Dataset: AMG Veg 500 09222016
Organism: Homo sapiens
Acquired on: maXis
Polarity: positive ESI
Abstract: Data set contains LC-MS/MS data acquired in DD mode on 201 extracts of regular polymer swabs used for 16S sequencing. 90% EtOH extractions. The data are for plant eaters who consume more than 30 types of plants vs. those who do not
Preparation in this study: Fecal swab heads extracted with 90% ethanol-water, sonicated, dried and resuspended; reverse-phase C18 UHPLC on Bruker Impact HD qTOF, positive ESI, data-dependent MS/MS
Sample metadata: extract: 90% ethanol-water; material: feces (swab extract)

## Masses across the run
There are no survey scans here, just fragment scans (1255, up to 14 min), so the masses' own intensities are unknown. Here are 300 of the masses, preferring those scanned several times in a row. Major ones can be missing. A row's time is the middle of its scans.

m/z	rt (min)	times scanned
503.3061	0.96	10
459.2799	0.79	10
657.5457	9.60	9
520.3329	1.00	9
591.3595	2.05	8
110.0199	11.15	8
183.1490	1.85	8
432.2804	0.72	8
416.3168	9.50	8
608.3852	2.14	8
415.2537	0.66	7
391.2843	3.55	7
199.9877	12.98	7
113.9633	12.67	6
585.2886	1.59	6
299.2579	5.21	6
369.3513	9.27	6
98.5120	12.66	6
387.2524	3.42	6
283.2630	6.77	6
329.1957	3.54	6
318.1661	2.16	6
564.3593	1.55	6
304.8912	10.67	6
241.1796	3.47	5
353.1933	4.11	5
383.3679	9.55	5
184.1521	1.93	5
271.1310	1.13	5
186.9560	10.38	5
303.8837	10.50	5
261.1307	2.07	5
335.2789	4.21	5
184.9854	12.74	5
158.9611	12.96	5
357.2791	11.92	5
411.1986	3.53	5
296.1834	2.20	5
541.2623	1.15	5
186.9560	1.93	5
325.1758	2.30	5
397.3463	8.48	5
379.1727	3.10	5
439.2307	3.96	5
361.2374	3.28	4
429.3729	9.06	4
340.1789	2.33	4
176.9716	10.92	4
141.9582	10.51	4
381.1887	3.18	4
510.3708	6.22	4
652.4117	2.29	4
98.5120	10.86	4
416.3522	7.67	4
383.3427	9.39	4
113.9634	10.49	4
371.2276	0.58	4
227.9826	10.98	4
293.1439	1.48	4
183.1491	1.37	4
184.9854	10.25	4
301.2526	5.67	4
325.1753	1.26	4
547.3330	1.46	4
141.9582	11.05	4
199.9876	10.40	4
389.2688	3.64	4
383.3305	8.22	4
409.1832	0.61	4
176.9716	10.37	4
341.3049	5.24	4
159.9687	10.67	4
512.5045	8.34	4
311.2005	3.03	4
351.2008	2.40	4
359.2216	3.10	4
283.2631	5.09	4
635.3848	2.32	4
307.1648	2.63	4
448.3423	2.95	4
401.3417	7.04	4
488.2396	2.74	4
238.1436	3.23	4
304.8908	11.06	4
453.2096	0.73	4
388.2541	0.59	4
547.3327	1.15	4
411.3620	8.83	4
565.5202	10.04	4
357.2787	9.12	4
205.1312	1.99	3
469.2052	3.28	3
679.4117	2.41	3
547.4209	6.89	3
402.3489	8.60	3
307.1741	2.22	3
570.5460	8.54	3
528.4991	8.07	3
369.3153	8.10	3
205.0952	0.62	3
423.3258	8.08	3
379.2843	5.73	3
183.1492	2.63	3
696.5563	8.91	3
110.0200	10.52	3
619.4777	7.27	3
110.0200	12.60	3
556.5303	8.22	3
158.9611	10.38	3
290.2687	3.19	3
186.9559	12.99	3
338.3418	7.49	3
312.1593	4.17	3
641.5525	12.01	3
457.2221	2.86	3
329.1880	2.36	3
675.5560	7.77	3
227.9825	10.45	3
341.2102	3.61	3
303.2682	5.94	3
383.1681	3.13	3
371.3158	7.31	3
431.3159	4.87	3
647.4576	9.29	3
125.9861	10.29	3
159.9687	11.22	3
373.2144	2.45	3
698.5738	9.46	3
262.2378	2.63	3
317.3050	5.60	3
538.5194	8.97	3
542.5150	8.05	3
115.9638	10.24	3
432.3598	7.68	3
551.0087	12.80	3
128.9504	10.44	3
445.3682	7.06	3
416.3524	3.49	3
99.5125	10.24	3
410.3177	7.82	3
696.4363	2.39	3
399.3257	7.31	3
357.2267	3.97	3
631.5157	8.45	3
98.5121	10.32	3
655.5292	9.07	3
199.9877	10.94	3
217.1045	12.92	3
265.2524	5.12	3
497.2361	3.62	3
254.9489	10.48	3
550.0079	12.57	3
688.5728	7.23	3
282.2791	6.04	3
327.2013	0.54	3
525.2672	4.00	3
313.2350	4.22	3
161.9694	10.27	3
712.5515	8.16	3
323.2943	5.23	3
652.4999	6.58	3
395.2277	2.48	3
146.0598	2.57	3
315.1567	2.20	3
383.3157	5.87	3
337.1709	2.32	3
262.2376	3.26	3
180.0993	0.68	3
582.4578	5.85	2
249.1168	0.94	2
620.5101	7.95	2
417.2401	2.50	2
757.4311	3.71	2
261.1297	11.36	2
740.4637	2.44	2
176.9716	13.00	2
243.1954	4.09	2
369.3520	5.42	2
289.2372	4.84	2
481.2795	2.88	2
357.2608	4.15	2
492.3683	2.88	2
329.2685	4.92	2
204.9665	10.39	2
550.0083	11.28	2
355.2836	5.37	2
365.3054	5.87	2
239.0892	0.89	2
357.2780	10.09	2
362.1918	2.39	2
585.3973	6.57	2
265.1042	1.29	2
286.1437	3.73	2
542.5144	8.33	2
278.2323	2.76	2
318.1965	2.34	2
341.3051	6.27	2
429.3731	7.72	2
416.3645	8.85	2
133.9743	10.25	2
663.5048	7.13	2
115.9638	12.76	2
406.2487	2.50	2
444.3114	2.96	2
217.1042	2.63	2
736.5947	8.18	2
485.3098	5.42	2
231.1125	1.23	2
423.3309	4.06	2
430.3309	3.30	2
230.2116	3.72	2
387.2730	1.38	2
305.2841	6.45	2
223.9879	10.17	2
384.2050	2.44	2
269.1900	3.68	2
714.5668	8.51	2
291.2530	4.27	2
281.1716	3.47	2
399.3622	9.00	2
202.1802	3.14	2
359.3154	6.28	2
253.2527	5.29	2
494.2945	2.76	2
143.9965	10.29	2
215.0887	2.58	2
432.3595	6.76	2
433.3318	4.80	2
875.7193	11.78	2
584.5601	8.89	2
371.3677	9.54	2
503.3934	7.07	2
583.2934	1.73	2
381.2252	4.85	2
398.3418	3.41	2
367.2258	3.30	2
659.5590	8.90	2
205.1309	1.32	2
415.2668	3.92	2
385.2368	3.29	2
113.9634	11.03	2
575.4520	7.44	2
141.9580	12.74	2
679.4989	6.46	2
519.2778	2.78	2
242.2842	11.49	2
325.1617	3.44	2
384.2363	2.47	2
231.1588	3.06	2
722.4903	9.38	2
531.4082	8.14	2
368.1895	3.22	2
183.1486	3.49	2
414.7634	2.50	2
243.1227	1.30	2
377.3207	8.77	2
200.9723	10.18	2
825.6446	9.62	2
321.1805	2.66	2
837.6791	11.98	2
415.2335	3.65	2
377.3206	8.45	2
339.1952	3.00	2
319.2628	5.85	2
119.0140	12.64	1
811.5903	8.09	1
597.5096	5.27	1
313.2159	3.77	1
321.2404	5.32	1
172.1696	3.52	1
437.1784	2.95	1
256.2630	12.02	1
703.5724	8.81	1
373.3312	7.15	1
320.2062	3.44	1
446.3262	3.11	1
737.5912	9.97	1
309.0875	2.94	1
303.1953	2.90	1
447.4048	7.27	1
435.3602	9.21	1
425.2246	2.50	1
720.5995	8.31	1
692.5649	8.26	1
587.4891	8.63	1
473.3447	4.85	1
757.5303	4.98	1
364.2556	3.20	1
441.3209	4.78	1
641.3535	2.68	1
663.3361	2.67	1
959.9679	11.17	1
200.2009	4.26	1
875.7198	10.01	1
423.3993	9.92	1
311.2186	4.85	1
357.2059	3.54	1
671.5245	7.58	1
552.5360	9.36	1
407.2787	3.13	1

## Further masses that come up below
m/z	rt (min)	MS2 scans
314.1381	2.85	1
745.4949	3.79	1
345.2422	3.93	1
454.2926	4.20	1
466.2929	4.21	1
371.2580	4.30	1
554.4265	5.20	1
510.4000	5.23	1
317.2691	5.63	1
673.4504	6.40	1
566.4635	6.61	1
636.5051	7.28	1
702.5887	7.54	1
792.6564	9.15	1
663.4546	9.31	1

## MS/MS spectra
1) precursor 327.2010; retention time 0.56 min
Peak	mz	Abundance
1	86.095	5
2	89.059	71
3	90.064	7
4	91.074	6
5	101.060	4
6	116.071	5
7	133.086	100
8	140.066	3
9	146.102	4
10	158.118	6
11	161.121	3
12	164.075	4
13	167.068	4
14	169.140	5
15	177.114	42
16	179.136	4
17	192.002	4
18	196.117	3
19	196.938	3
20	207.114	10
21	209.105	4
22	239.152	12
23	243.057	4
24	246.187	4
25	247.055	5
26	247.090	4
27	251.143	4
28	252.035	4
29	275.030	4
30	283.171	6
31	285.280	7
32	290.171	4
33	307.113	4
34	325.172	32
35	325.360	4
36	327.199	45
heptaethylene glycol, OCCOCCOCCOCCOCCOCCOCCO; C14H30O8, [M+H]+. No standard was run. Estimated probability 1.00.
Chance of each structure for C14H30O8 [M+H]+:
  heptaethylene glycol, OCCOCCOCCOCCOCCOCCOCCO: 1.00
  not listed: 0.00

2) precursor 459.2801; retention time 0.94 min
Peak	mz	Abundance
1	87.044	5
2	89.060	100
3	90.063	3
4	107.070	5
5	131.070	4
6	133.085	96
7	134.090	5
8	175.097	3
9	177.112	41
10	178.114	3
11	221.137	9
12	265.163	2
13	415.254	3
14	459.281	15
C20H42O11, [M+H]+: decaethylene glycol or an isomer (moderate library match). C(COCCOCCOCCO)OCCOCCOCCOCCOCCOCCO

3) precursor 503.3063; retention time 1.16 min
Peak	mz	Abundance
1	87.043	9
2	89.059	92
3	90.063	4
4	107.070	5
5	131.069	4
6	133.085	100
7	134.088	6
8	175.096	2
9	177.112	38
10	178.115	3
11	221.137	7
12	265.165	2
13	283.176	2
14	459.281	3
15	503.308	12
Peaks explained: 221.137 C10H21O5+, 177.112 C8H17O4+, 133.085 C6H13O3+, 107.070 C4H11O3+, 89.059 C4H9O2+, 87.043 C4H7O2+. Neutral formula C22H46O12 ([M+H]+); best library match undecaethylene glycol, SMILES OCCOCCOCCOCCOCCOCCOCCOCCOCCOCCOCCO. No standard was run, so an isomer is possible.

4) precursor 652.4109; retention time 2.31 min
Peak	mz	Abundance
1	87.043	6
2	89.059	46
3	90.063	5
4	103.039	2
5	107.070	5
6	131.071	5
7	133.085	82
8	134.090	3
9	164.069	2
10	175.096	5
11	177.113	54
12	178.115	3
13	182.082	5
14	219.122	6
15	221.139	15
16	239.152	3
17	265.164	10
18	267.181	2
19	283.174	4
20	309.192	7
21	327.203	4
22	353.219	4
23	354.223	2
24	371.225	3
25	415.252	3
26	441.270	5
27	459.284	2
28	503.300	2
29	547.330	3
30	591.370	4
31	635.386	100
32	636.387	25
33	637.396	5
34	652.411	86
Likely HO-PEG14-OH, OCCOCCOCCOCCOCCOCCOCCOCCOCCOCCOCCOCCOCCOCCO (C28H58O15, [M+NH4]+). Estimated probability 0.84.
Chance of each structure for C28H58O15 [M+NH4]+:
  HO-PEG14-OH, OCCOCCOCCOCCOCCOCCOCCOCCOCCOCCOCCOCCOCCOCCO: 0.84
  not listed: 0.16

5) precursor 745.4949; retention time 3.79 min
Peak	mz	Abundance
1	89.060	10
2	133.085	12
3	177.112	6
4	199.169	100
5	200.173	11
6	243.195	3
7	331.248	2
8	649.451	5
Fragment formulas: 199.169 C12H23O2+, 177.112 C8H17O4+, 133.085 C6H13O3+, 89.060 C4H9O2+. Tentatively CCCCCCCCCC(=O)OCCOCCOCCOCCOCCOCCOCCOCCOCCOCCOCCOCCOCCO (C36H72O15, [M+H]+). Estimated probability 0.68.
Chance of each structure for C36H72O15 [M+H]+:
  CCCCCCCCCC(=O)OCCOCCOCCOCCOCCOCCOCCOCCOCCOCCOCCOCCOCCO: 0.68
  not listed: 0.32

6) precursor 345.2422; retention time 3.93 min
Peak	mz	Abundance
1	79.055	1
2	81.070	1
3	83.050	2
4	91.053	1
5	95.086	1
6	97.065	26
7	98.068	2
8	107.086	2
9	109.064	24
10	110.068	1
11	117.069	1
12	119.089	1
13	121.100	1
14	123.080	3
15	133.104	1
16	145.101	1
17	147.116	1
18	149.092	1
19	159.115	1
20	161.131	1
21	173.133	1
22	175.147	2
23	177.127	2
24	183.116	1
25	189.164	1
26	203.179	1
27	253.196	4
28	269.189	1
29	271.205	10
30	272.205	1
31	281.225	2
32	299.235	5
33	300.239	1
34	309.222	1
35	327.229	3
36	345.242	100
Precursor loses CH2O2 to 299.235. Fragment formulas: 271.205 C19H27O+, 177.127 C12H17O+, 123.080 C8H11O+, 109.064 C7H9O+, 97.065 C6H9O+, 83.050 C5H7O+. Tentatively 3-oxo-23,24-bisnor-4-cholenoate, CC(C(=O)O)C1CCC2C3CCC4=CC(=O)CCC4(C)C3CCC12C (C22H32O3, [M+H]+). Estimated probability 0.57.
Chance of each structure for C22H32O3 [M+H]+:
  3-oxo-23,24-bisnor-4-cholenoate, CC(C(=O)O)C1CCC2C3CCC4=CC(=O)CCC4(C)C3CCC12C: 0.57
  CC(O)(C=O)C1CCC2C3CCC4=CC(=O)CCC4(C)C3CCC21C: 0.06
  Testosterone propionate, CCC(=O)OC1CCC2C3CC=C4CC(=O)CCC4(C)C3CCC12C: 0.04
  not listed: 0.33

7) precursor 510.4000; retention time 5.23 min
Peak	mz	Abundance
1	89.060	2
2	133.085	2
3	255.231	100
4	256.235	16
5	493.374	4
Tentatively CCCCCCCCCCCCCC(=O)OCCOCCOCCOCCOCCOCCO or a related isomer (C26H52O8, [M+NH4]+). Estimated probability 0.60.

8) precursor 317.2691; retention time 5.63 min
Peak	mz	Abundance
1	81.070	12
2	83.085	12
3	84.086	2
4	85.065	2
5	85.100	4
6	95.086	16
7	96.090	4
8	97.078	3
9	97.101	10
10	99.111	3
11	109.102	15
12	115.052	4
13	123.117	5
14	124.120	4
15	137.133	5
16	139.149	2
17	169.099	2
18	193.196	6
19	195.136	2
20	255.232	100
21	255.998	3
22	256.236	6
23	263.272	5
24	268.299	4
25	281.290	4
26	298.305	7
Assigned ions: 255.232 C16H31O2+, 95.086 C7H11+. Likely 2-(2-hydroxyethoxy)ethyl tetradecanoate, CCCCCCCCCCCCCC(=O)OCCOCCO or a close isomer (C18H36O4, [M+H]+). Estimated probability 0.71.

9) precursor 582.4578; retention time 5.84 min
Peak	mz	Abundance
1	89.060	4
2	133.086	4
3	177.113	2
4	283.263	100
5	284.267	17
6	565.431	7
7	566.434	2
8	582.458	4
Fragment formulas: 565.431 C30H61O9+, 283.263 C18H35O2+. Likely CCCCCCCCCCCCCCCC(=O)OCCOCCOCCOCCOCCOCCOCCO or a close isomer (C30H60O9, [M+NH4]+). Estimated probability 0.75. Class: Fatty Acyls.

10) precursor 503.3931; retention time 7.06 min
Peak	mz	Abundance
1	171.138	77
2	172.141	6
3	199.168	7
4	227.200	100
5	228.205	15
Fragments: 227.200 C14H27O2+, 171.138 C10H19O2+. Tentatively CCCCCCCCCCCC(=O)OCCOCCOCCOCCOC(=O)CCCCCCC or a related isomer (C28H54O7, [M+H]+). Estimated probability 0.67.

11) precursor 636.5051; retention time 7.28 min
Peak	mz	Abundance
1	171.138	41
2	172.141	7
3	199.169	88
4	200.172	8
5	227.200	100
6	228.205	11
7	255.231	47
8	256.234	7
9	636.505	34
Fragments: 255.231 C16H31O2+, 227.200 C14H27O2+, 199.169 C12H23O2+, 171.138 C10H19O2+. Likely CCCCCCCCCCCC(=O)OCCOCCOCCOCCOCCOCCOC(=O)CCCCCCCCC or a close isomer (C34H66O9, [M+NH4]+). Estimated probability 0.73.

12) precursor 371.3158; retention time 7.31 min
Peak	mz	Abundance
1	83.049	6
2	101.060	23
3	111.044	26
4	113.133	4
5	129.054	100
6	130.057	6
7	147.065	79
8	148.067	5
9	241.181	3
Fragment formulas: 147.065 C6H11O4+, 129.054 C6H9O3+, 111.044 C6H7O2+, 101.060 C5H9O2+. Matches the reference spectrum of Di(2-ethylhexyl) adipate. Formula C22H42O4, ion [M+H]+, structure C(CCC)C(CC)COC(=O)CCCCC(=O)OCC(CC)CCCC. Isomers are not excluded.

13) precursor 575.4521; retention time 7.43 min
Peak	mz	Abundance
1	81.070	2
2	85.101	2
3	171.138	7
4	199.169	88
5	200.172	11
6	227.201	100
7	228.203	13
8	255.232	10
Fragment formulas: 255.232 C16H31O2+, 227.201 C14H27O2+, 199.169 C12H23O2+. Likely CCCCCCCCCCCC(=O)OCCOCCOCCOCCOCCOC(=O)CCCCCCCCC or a close isomer (C32H62O8, [M+H]+). Estimated probability 0.71. Class: Glycerolipids.

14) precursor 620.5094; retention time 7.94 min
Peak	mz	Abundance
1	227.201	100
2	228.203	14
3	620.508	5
Tentatively CCCCCCCCCCCC(=O)OCCOCCOCCOCCOCCOC(=O)CCCCCCCCCCC or a related isomer (C34H66O8, [M+NH4]+). Estimated probability 0.57. Class: Fatty Acyls.

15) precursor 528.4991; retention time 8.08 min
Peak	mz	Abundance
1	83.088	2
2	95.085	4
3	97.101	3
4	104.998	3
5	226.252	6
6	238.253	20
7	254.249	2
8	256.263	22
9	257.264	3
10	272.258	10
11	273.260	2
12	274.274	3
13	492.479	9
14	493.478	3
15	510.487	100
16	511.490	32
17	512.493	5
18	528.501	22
Precursor loses H2O to 510.487. Peaks explained: 510.487 C32H64NO3+, 256.263 C16H34NO+, 238.253 C16H32N+. Tentatively the lipid Cer 32:0;O3 (C32H65NO4, [M+H]+). Estimated probability 0.54.

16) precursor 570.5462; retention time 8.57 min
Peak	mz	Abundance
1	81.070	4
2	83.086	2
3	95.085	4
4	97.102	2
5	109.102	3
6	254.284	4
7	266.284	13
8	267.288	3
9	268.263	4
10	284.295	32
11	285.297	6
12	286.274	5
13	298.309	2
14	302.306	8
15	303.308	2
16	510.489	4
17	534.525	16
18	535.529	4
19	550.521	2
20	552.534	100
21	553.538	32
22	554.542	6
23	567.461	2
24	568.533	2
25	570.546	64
Precursor loses H2O to 552.534, 2 H2O to 534.525. Assigned ions: 552.534 C35H70NO3+, 284.295 C18H38NO+, 266.284 C18H36N+. Tentatively the lipid Cer 35:0;O3 (C35H71NO4, [M+H]+). Estimated probability 0.52.

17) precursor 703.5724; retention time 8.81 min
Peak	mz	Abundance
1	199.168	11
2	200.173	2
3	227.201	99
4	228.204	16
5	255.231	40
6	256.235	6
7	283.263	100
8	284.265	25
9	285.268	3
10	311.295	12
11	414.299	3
Assigned product ions: 311.295 C20H39O2+, 283.263 C18H35O2+, 255.231 C16H31O2+, 227.201 C14H27O2+. Likely CCCCCCCCCCCCCCCC(=O)OCCOCCOCCOCCOCCOCCOC(=O)CCCCCCCCCCC or a close isomer (C40H78O9, [M+H]+). Estimated probability 0.72.

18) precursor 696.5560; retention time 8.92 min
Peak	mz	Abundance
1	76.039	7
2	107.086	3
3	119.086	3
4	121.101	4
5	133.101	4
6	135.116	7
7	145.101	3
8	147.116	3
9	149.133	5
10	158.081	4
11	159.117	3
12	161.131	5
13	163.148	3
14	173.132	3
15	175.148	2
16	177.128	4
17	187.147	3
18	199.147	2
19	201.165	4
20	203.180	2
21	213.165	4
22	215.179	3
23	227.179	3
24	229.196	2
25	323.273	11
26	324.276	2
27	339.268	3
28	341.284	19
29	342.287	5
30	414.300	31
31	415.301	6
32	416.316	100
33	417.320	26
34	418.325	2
Assigned ions: 416.316 C26H42NO3+, 414.300 C26H40NO3+, 341.284 C24H37O+, 323.273 C24H35+, 135.116 C10H15+, 76.039 C2H6NO2+. Likely CCCCCC=CCC=CCCCCCCCC(=O)OC1CCC2(C)C(CCC3C2CCC2(C)C(C(C)CCC(=O)NCC(=O)O)CCC32)C1 or a close isomer (C44H73NO5, [M+H]+). Estimated probability 0.73.

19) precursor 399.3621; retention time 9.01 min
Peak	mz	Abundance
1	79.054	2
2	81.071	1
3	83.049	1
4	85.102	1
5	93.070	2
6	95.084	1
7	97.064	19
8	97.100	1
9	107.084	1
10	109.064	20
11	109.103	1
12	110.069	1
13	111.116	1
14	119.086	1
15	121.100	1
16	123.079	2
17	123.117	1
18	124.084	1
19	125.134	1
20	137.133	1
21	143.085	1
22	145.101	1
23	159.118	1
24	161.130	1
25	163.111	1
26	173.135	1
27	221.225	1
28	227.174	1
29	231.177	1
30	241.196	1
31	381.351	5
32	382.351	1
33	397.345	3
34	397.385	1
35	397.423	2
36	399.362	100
Precursor loses H2O to 381.351. Assigned ions: 381.351 C28H45+, 109.064 C7H9O+, 97.064 C6H9O+, 79.054 C6H7+. Tentatively campest-4-en-3-one, CC(C)C(C)CCC(C)C1CCC2C3CCC4=CC(=O)CCC4(C)C3CCC12C (C28H46O, [M+H]+). Estimated probability 0.68.
Chance of each structure for C28H46O [M+H]+:
  campest-4-en-3-one, CC(C)C(C)CCC(C)C1CCC2C3CCC4=CC(=O)CCC4(C)C3CCC12C: 0.68
  CCC(C)CCCC(C)C1CCC2C3CCC4=CC(=O)CCC4(C)C3CCC12C: 0.03
  not listed: 0.29

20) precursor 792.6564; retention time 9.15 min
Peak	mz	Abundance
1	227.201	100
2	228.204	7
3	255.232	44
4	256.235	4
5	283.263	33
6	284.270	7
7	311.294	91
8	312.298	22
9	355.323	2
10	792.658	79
Assigned ions: 311.294 C20H39O2+, 255.232 C16H31O2+, 227.201 C14H27O2+. Tentatively CCCCCCCCCCCCCCCCCC(=O)OCCOCCOCCOCCOCCOCCOCCOC(=O)CCCCCCCCCCC or a related isomer (C44H86O10, [M+NH4]+). Estimated probability 0.58.

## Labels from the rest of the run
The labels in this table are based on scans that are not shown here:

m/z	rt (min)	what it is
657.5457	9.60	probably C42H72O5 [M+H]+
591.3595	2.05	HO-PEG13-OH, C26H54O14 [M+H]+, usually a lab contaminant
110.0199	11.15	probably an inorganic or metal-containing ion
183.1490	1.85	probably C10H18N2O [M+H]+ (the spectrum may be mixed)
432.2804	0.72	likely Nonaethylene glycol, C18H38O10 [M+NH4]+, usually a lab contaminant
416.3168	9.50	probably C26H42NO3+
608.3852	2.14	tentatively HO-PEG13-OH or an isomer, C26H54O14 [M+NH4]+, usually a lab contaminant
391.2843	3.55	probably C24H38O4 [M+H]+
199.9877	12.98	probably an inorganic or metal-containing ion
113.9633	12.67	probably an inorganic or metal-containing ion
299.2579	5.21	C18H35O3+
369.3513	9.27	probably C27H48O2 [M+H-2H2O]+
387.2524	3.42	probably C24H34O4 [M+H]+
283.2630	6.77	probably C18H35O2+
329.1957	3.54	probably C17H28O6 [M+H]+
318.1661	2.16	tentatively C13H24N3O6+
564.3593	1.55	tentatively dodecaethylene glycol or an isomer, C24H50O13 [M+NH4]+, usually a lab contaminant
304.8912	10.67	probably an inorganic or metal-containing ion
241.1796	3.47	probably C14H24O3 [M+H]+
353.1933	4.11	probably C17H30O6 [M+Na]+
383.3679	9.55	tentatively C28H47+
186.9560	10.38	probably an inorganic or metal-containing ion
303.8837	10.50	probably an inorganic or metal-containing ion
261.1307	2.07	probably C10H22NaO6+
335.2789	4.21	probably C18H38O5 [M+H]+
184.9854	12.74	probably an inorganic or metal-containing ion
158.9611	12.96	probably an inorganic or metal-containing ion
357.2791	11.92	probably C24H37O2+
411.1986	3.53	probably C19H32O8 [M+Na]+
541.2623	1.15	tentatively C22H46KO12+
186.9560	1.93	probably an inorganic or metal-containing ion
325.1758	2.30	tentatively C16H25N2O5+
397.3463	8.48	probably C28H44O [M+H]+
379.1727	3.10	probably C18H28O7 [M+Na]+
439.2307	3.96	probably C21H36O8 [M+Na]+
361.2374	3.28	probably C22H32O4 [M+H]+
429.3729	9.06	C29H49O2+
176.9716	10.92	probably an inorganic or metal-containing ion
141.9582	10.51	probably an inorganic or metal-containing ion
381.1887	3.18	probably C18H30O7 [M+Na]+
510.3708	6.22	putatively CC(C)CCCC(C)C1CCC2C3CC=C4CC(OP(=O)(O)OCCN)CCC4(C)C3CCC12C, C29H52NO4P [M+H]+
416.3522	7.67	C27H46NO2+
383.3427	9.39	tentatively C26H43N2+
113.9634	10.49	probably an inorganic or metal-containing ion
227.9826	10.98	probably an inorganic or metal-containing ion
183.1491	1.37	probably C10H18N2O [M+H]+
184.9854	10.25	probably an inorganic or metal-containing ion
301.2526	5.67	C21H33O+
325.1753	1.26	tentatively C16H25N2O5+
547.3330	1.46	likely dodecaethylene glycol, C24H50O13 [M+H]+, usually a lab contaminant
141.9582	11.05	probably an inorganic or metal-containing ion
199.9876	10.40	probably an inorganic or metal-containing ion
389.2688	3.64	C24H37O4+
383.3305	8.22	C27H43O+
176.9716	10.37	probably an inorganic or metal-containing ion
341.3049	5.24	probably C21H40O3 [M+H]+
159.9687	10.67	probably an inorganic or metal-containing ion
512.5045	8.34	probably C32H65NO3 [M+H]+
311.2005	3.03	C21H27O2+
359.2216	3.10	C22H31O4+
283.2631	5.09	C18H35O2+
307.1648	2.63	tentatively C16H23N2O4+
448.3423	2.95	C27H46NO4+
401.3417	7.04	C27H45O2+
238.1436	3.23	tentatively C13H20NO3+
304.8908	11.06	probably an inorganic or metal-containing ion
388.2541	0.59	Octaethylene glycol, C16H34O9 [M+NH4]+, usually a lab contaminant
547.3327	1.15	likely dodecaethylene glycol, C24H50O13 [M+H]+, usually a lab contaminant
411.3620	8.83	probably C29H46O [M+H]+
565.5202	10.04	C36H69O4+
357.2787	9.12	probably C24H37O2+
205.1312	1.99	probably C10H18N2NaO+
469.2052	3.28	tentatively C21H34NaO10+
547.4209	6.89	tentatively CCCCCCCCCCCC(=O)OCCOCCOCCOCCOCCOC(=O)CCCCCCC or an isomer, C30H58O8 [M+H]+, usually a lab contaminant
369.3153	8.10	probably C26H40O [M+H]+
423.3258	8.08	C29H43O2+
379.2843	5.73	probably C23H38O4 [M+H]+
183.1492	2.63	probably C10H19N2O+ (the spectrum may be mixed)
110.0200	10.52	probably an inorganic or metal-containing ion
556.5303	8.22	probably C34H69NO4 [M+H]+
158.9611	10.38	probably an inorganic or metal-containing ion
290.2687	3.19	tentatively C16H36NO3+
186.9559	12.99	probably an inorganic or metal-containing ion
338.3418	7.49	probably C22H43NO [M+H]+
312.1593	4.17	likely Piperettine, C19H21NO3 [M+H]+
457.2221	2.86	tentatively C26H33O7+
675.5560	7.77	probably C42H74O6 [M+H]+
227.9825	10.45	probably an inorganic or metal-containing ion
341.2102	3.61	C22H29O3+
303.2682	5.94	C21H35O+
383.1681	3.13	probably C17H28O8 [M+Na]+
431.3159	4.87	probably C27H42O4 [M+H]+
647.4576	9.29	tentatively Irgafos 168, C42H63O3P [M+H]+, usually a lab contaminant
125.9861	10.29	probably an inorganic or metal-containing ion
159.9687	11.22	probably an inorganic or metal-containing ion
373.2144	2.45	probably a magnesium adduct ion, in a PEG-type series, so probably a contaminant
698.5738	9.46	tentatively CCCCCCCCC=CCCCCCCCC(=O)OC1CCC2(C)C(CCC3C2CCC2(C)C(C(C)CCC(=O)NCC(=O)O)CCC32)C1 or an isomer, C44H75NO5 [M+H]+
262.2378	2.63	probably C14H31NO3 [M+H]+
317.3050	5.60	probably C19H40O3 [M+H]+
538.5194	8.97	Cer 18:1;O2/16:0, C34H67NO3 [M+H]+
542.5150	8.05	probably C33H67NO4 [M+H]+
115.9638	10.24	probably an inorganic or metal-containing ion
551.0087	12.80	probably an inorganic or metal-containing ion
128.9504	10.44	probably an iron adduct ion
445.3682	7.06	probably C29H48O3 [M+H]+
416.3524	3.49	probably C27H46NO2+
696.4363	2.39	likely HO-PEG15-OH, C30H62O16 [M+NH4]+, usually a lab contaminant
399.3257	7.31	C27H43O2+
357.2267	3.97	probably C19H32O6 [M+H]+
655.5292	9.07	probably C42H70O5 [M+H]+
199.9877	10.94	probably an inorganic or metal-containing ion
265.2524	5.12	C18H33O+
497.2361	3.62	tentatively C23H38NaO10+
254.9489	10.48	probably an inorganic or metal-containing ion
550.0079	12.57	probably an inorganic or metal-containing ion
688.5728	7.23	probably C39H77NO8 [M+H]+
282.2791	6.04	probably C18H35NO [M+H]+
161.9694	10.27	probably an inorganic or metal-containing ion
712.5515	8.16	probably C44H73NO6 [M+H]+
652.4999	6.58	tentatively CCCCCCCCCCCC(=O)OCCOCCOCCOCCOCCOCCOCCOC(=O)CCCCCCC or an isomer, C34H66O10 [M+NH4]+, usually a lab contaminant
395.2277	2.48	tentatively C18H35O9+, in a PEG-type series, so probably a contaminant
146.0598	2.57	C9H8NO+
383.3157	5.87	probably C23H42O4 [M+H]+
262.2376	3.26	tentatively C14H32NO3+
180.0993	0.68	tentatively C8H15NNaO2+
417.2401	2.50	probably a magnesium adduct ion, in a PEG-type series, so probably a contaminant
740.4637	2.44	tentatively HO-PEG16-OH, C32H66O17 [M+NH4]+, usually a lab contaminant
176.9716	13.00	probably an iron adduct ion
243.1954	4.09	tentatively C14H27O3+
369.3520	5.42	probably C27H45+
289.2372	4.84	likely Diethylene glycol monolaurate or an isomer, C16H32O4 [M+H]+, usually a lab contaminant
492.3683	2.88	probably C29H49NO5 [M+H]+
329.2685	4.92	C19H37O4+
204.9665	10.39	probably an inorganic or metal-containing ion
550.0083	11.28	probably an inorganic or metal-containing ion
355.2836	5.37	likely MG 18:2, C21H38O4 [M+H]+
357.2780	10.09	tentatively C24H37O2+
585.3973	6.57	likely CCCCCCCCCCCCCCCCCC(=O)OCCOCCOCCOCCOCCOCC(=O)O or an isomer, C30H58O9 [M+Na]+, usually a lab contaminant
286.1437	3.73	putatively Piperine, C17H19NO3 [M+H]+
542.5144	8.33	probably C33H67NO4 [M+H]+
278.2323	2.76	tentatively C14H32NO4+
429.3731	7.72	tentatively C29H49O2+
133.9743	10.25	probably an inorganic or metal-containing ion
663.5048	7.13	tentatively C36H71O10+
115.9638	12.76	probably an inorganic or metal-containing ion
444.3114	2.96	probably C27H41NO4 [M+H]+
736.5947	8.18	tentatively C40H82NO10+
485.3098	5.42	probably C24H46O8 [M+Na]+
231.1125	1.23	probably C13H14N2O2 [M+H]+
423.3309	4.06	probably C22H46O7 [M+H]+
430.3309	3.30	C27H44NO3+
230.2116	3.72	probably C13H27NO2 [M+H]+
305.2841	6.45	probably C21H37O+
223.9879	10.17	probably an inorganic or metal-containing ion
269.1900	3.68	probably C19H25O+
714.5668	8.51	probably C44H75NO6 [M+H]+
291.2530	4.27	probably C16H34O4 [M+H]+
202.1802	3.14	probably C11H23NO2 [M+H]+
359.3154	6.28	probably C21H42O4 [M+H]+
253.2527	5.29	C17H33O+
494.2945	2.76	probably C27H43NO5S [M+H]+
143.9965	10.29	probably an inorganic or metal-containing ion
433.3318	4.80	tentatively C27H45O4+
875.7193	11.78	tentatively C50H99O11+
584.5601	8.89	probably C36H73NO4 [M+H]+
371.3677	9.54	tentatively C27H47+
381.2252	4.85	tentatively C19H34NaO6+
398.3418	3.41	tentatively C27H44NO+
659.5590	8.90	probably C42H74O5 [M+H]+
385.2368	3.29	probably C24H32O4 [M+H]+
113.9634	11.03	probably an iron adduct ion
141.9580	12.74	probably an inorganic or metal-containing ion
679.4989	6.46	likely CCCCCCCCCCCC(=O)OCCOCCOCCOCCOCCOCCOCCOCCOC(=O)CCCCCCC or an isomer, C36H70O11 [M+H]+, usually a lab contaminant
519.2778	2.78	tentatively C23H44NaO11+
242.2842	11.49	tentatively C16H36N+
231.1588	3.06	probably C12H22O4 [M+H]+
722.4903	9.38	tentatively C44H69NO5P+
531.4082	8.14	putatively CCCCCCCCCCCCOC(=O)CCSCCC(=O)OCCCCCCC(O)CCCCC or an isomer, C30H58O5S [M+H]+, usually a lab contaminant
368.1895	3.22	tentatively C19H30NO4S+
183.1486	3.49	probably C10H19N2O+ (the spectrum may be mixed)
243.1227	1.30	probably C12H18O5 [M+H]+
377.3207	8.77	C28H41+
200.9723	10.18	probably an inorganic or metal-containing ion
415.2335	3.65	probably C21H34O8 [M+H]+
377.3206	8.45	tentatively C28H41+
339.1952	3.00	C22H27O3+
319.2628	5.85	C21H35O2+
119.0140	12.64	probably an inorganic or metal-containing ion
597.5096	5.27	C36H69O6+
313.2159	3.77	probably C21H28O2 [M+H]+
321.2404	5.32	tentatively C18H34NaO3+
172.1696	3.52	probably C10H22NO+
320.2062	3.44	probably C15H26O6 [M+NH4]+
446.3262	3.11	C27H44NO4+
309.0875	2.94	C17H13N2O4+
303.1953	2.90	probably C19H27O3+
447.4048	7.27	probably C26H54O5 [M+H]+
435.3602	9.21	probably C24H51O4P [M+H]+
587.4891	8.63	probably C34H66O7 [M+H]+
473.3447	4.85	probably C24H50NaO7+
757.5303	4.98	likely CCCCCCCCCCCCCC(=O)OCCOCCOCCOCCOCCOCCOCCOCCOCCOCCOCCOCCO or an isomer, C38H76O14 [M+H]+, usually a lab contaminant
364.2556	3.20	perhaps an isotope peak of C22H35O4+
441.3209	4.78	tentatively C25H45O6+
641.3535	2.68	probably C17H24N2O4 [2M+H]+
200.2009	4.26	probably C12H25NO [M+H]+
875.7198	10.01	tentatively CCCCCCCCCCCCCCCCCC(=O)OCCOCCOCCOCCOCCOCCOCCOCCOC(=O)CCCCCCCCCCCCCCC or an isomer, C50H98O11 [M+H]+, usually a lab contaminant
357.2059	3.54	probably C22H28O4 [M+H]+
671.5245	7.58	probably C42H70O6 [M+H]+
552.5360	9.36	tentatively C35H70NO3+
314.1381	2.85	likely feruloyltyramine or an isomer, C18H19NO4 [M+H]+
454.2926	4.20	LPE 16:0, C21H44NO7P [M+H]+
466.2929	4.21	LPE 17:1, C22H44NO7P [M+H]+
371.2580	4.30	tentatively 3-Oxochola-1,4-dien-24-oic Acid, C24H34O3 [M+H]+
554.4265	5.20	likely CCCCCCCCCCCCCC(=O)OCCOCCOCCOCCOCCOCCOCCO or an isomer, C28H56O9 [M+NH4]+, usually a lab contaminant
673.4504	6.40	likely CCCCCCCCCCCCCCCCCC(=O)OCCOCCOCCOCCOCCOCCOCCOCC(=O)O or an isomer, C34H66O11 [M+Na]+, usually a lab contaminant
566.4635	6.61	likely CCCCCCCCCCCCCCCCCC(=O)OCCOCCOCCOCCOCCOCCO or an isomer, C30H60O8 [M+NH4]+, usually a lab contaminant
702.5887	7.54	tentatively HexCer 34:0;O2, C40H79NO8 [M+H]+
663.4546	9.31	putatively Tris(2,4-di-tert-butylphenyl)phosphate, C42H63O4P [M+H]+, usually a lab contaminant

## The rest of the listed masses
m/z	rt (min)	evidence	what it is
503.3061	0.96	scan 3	putatively undecaethylene glycol, C22H46O12 [M+H]+, usually a lab contaminant
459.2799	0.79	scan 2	tentatively decaethylene glycol or an isomer, C20H42O11 [M+H]+, usually a lab contaminant
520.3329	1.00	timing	probably [M+NH4]+ of the molecule that gives 503.3061 (putatively undecaethylene glycol), usually a lab contaminant
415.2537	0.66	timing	probably [M+H]+ of the molecule that gives 432.2804 (likely Nonaethylene glycol), usually a lab contaminant
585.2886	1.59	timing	probably [M+K]+ of the molecule that gives 564.3593 (tentatively dodecaethylene glycol or an isomer), usually a lab contaminant
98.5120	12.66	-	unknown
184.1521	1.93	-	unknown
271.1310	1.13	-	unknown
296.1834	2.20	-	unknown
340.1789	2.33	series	likely an ethoxylated polymer, one of a series with steps of C2H4O
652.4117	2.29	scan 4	likely HO-PEG14-OH, C28H58O15 [M+NH4]+, usually a lab contaminant
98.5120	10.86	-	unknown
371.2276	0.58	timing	probably [M+H]+ of the molecule that gives 388.2541 (Octaethylene glycol), usually a lab contaminant
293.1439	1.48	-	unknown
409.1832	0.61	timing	probably [M+K]+ of the molecule that gives 388.2541 (Octaethylene glycol), usually a lab contaminant
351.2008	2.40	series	likely an ethoxylated polymer, one of a series with steps of C2H4O
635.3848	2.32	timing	probably [M+H]+ of the molecule that gives 652.4117 (likely HO-PEG14-OH), usually a lab contaminant
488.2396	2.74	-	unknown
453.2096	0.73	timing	probably [M+K]+ of the molecule that gives 432.2804 (likely Nonaethylene glycol), usually a lab contaminant
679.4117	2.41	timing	probably [M+H]+ of the molecule that gives 696.4363 (likely HO-PEG15-OH), usually a lab contaminant
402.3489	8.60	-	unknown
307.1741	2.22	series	likely an ethoxylated polymer, one of a series with steps of C2H4O
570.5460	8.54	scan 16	tentatively Cer 35:0;O3, C35H71NO4 [M+H]+
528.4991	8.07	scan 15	tentatively Cer 32:0;O3, C32H65NO4 [M+H]+
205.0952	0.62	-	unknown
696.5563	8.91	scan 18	likely CCCCCC=CCC=CCCCCCCCC(=O)OC1CCC2(C)C(CCC3C2CCC2(C)C(C(C)CCC(=O)NCC(=O)O)CCC32)C1 or an isomer, C44H73NO5 [M+H]+
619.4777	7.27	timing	probably [M+H]+ of the molecule that gives 636.5051 (C34H66O9), usually a lab contaminant
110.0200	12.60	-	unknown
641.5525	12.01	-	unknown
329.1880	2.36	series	likely an ethoxylated polymer, one of a series with steps of C2H4O
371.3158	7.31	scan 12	putatively Di(2-ethylhexyl) adipate, C22H42O4 [M+H]+, usually a lab contaminant
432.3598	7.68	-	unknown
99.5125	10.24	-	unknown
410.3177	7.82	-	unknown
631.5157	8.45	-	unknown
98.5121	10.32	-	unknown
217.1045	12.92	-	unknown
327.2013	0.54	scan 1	heptaethylene glycol, C14H30O8 [M+H]+, usually a lab contaminant
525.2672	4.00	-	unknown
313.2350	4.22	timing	probably [M+Na]+ of the molecule that gives 291.2530 (C16H34O4)
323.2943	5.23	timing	probably [M+H-H2O]+ of the molecule that gives 341.3049 (C21H40O3)
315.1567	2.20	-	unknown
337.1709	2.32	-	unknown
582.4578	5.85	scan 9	likely CCCCCCCCCCCCCCCC(=O)OCCOCCOCCOCCOCCOCCOCCO or an isomer, C30H60O9 [M+NH4]+, usually a lab contaminant
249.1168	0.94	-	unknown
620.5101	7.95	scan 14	tentatively CCCCCCCCCCCC(=O)OCCOCCOCCOCCOCCOC(=O)CCCCCCCCCCC or an isomer, C34H66O8 [M+NH4]+, usually a lab contaminant
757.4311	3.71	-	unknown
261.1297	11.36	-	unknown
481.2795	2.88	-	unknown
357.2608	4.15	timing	probably [M+Na]+ of the molecule that gives 335.2789 (C18H38O5)
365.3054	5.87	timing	probably [M+H-H2O]+ of the molecule that gives 383.3157 (C23H42O4)
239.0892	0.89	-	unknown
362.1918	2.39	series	likely an ethoxylated polymer, one of a series with steps of C2H4O
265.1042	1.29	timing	probably [M+Na]+ of the molecule that gives 243.1227 (C12H18O5)
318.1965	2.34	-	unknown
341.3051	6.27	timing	probably [M+H-H2O]+ of the molecule that gives 359.3154 (C21H42O4)
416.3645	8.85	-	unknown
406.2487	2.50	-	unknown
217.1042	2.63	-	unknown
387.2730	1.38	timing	probably [2M+Na]+ of the molecule that gives 183.1491 (C10H18N2O)
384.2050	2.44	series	likely an ethoxylated polymer, one of a series with steps of C2H4O
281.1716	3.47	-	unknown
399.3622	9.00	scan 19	tentatively campest-4-en-3-one, C28H46O [M+H]+
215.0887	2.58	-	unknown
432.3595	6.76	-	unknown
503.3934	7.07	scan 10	tentatively CCCCCCCCCCCC(=O)OCCOCCOCCOCCOC(=O)CCCCCCC or an isomer, C28H54O7 [M+H]+, usually a lab contaminant
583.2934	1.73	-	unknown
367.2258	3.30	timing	probably [M+H-H2O]+ of the molecule that gives 385.2368 (C24H32O4)
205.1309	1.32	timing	probably [M+Na]+ of the molecule that gives 183.1491 (C10H18N2O)
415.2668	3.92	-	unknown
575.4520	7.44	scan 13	likely CCCCCCCCCCCC(=O)OCCOCCOCCOCCOCCOC(=O)CCCCCCCCC or an isomer, C32H62O8 [M+H]+, usually a lab contaminant
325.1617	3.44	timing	probably [M+Na]+ of the molecule that gives 320.2062 (C15H26O6)
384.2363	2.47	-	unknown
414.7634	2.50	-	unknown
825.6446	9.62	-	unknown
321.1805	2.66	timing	probably [M+H]+ of the molecule that gives 641.3535 (C17H24N2O4)
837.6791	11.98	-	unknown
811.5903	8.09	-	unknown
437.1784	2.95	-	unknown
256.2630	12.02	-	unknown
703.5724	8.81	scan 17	likely CCCCCCCCCCCCCCCC(=O)OCCOCCOCCOCCOCCOCCOC(=O)CCCCCCCCCCC or an isomer, C40H78O9 [M+H]+, usually a lab contaminant
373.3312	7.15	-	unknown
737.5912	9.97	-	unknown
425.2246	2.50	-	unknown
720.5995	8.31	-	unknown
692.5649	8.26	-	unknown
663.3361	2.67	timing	probably [2M+Na]+ of the molecule that gives 641.3535 (C17H24N2O4)
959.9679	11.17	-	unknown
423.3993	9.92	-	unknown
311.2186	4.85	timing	probably [M+Na]+ of the molecule that gives 289.2372 (likely Diethylene glycol monolaurate or an isomer), usually a lab contaminant
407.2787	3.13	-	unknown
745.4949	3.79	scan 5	tentatively CCCCCCCCCC(=O)OCCOCCOCCOCCOCCOCCOCCOCCOCCOCCOCCOCCOCCO, C36H72O15 [M+H]+, usually a lab contaminant
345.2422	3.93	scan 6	tentatively 3-oxo-23,24-bisnor-4-cholenoate, C22H32O3 [M+H]+
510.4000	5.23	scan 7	tentatively CCCCCCCCCCCCCC(=O)OCCOCCOCCOCCOCCOCCO or an isomer, C26H52O8 [M+NH4]+, usually a lab contaminant
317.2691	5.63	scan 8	likely 2-(2-hydroxyethoxy)ethyl tetradecanoate or an isomer, C18H36O4 [M+H]+, usually a lab contaminant
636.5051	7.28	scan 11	likely CCCCCCCCCCCC(=O)OCCOCCOCCOCCOCCOCCOC(=O)CCCCCCCCC or an isomer, C34H66O9 [M+NH4]+, usually a lab contaminant
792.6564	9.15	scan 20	tentatively CCCCCCCCCCCCCCCCCC(=O)OCCOCCOCCOCCOCCOCCOCCOC(=O)CCCCCCCCCCC or an isomer, C44H86O10 [M+NH4]+, usually a lab contaminant

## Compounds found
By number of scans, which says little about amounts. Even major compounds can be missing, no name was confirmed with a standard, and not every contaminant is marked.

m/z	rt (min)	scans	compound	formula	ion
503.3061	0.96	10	putatively undecaethylene glycol, usually a lab contaminant	C22H46O12	[M+H]+
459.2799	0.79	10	tentatively decaethylene glycol or an isomer, usually a lab contaminant	C20H42O11	[M+H]+
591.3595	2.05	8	HO-PEG13-OH, usually a lab contaminant	C26H54O14	[M+H]+
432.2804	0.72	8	likely Nonaethylene glycol, usually a lab contaminant	C18H38O10	[M+NH4]+
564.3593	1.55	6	tentatively dodecaethylene glycol or an isomer, usually a lab contaminant	C24H50O13	[M+NH4]+
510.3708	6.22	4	putatively CC(C)CCCC(C)C1CCC2C3CC=C4CC(OP(=O)(O)OCCN)CCC4(C)C3CCC12C	C29H52NO4P	[M+H]+
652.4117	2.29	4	likely HO-PEG14-OH, usually a lab contaminant	C28H58O15	[M+NH4]+
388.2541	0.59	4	Octaethylene glycol, usually a lab contaminant	C16H34O9	[M+NH4]+
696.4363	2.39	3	likely HO-PEG15-OH, usually a lab contaminant	C30H62O16	[M+NH4]+
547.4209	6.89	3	tentatively CCCCCCCCCCCC(=O)OCCOCCOCCOCCOCCOC(=O)CCCCCCC or an isomer, usually a lab contaminant	C30H58O8	[M+H]+
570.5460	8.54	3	tentatively Cer 35:0;O3	C35H71NO4	[M+H]+
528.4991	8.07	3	tentatively Cer 32:0;O3	C32H65NO4	[M+H]+
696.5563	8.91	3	likely CCCCCC=CCC=CCCCCCCCC(=O)OC1CCC2(C)C(CCC3C2CCC2(C)C(C(C)CCC(=O)NCC(=O)O)CCC32)C1 or an isomer	C44H73NO5	[M+H]+
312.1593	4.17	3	likely Piperettine	C19H21NO3	[M+H]+
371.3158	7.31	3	putatively Di(2-ethylhexyl) adipate, usually a lab contaminant	C22H42O4	[M+H]+
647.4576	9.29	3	tentatively Irgafos 168, usually a lab contaminant	C42H63O3P	[M+H]+
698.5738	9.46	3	tentatively CCCCCCCCC=CCCCCCCCC(=O)OC1CCC2(C)C(CCC3C2CCC2(C)C(C(C)CCC(=O)NCC(=O)O)CCC32)C1 or an isomer	C44H75NO5	[M+H]+
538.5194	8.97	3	Cer 18:1;O2/16:0	C34H67NO3	[M+H]+
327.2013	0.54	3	heptaethylene glycol, usually a lab contaminant	C14H30O8	[M+H]+
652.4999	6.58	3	tentatively CCCCCCCCCCCC(=O)OCCOCCOCCOCCOCCOCCOCCOC(=O)CCCCCCC or an isomer, usually a lab contaminant	C34H66O10	[M+NH4]+
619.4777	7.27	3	likely CCCCCCCCCCCC(=O)OCCOCCOCCOCCOCCOCCOC(=O)CCCCCCCCC or an isomer, usually a lab contaminant	C34H66O9	probably [M+H]+
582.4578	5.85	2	likely CCCCCCCCCCCCCCCC(=O)OCCOCCOCCOCCOCCOCCOCCO or an isomer, usually a lab contaminant	C30H60O9	[M+NH4]+
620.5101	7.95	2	tentatively CCCCCCCCCCCC(=O)OCCOCCOCCOCCOCCOC(=O)CCCCCCCCCCC or an isomer, usually a lab contaminant	C34H66O8	[M+NH4]+
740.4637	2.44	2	tentatively HO-PEG16-OH, usually a lab contaminant	C32H66O17	[M+NH4]+
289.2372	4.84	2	likely Diethylene glycol monolaurate or an isomer, usually a lab contaminant	C16H32O4	[M+H]+
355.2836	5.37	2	likely MG 18:2	C21H38O4	[M+H]+
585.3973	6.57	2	likely CCCCCCCCCCCCCCCCCC(=O)OCCOCCOCCOCCOCCOCC(=O)O or an isomer, usually a lab contaminant	C30H58O9	[M+Na]+
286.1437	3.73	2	putatively Piperine	C17H19NO3	[M+H]+
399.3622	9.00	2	tentatively campest-4-en-3-one	C28H46O	[M+H]+
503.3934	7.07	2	tentatively CCCCCCCCCCCC(=O)OCCOCCOCCOCCOC(=O)CCCCCCC or an isomer, usually a lab contaminant	C28H54O7	[M+H]+
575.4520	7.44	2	likely CCCCCCCCCCCC(=O)OCCOCCOCCOCCOCCOC(=O)CCCCCCCCC or an isomer, usually a lab contaminant	C32H62O8	[M+H]+
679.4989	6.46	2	likely CCCCCCCCCCCC(=O)OCCOCCOCCOCCOCCOCCOCCOCCOC(=O)CCCCCCC or an isomer, usually a lab contaminant	C36H70O11	[M+H]+
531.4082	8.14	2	putatively CCCCCCCCCCCCOC(=O)CCSCCC(=O)OCCCCCCC(O)CCCCC or an isomer, usually a lab contaminant	C30H58O5S	[M+H]+
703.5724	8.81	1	likely CCCCCCCCCCCCCCCC(=O)OCCOCCOCCOCCOCCOCCOC(=O)CCCCCCCCCCC or an isomer, usually a lab contaminant	C40H78O9	[M+H]+
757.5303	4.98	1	likely CCCCCCCCCCCCCC(=O)OCCOCCOCCOCCOCCOCCOCCOCCOCCOCCOCCOCCO or an isomer, usually a lab contaminant	C38H76O14	[M+H]+
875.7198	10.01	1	tentatively CCCCCCCCCCCCCCCCCC(=O)OCCOCCOCCOCCOCCOCCOCCOCCOC(=O)CCCCCCCCCCCCCCC or an isomer, usually a lab contaminant	C50H98O11	[M+H]+
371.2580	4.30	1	tentatively 3-Oxochola-1,4-dien-24-oic Acid	C24H34O3	[M+H]+
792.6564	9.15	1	tentatively CCCCCCCCCCCCCCCCCC(=O)OCCOCCOCCOCCOCCOCCOCCOC(=O)CCCCCCCCCCC or an isomer, usually a lab contaminant	C44H86O10	[M+NH4]+
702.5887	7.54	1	tentatively HexCer 34:0;O2	C40H79NO8	[M+H]+
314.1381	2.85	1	likely feruloyltyramine or an isomer	C18H19NO4	[M+H]+
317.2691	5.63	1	likely 2-(2-hydroxyethoxy)ethyl tetradecanoate or an isomer, usually a lab contaminant	C18H36O4	[M+H]+
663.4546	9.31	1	putatively Tris(2,4-di-tert-butylphenyl)phosphate, usually a lab contaminant	C42H63O4P	[M+H]+
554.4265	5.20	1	likely CCCCCCCCCCCCCC(=O)OCCOCCOCCOCCOCCOCCOCCO or an isomer, usually a lab contaminant	C28H56O9	[M+NH4]+
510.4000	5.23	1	tentatively CCCCCCCCCCCCCC(=O)OCCOCCOCCOCCOCCOCCO or an isomer, usually a lab contaminant	C26H52O8	[M+NH4]+
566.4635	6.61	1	likely CCCCCCCCCCCCCCCCCC(=O)OCCOCCOCCOCCOCCOCCO or an isomer, usually a lab contaminant	C30H60O8	[M+NH4]+
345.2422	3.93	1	tentatively 3-oxo-23,24-bisnor-4-cholenoate	C22H32O3	[M+H]+
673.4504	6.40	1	likely CCCCCCCCCCCCCCCCCC(=O)OCCOCCOCCOCCOCCOCCOCCOCC(=O)O or an isomer, usually a lab contaminant	C34H66O11	[M+Na]+
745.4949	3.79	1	tentatively CCCCCCCCCC(=O)OCCOCCOCCOCCOCCOCCOCCOCCOCCOCCOCCOCCOCCO, usually a lab contaminant	C36H72O15	[M+H]+
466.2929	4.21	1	LPE 17:1	C22H44NO7P	[M+H]+
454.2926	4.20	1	LPE 16:0	C21H44NO7P	[M+H]+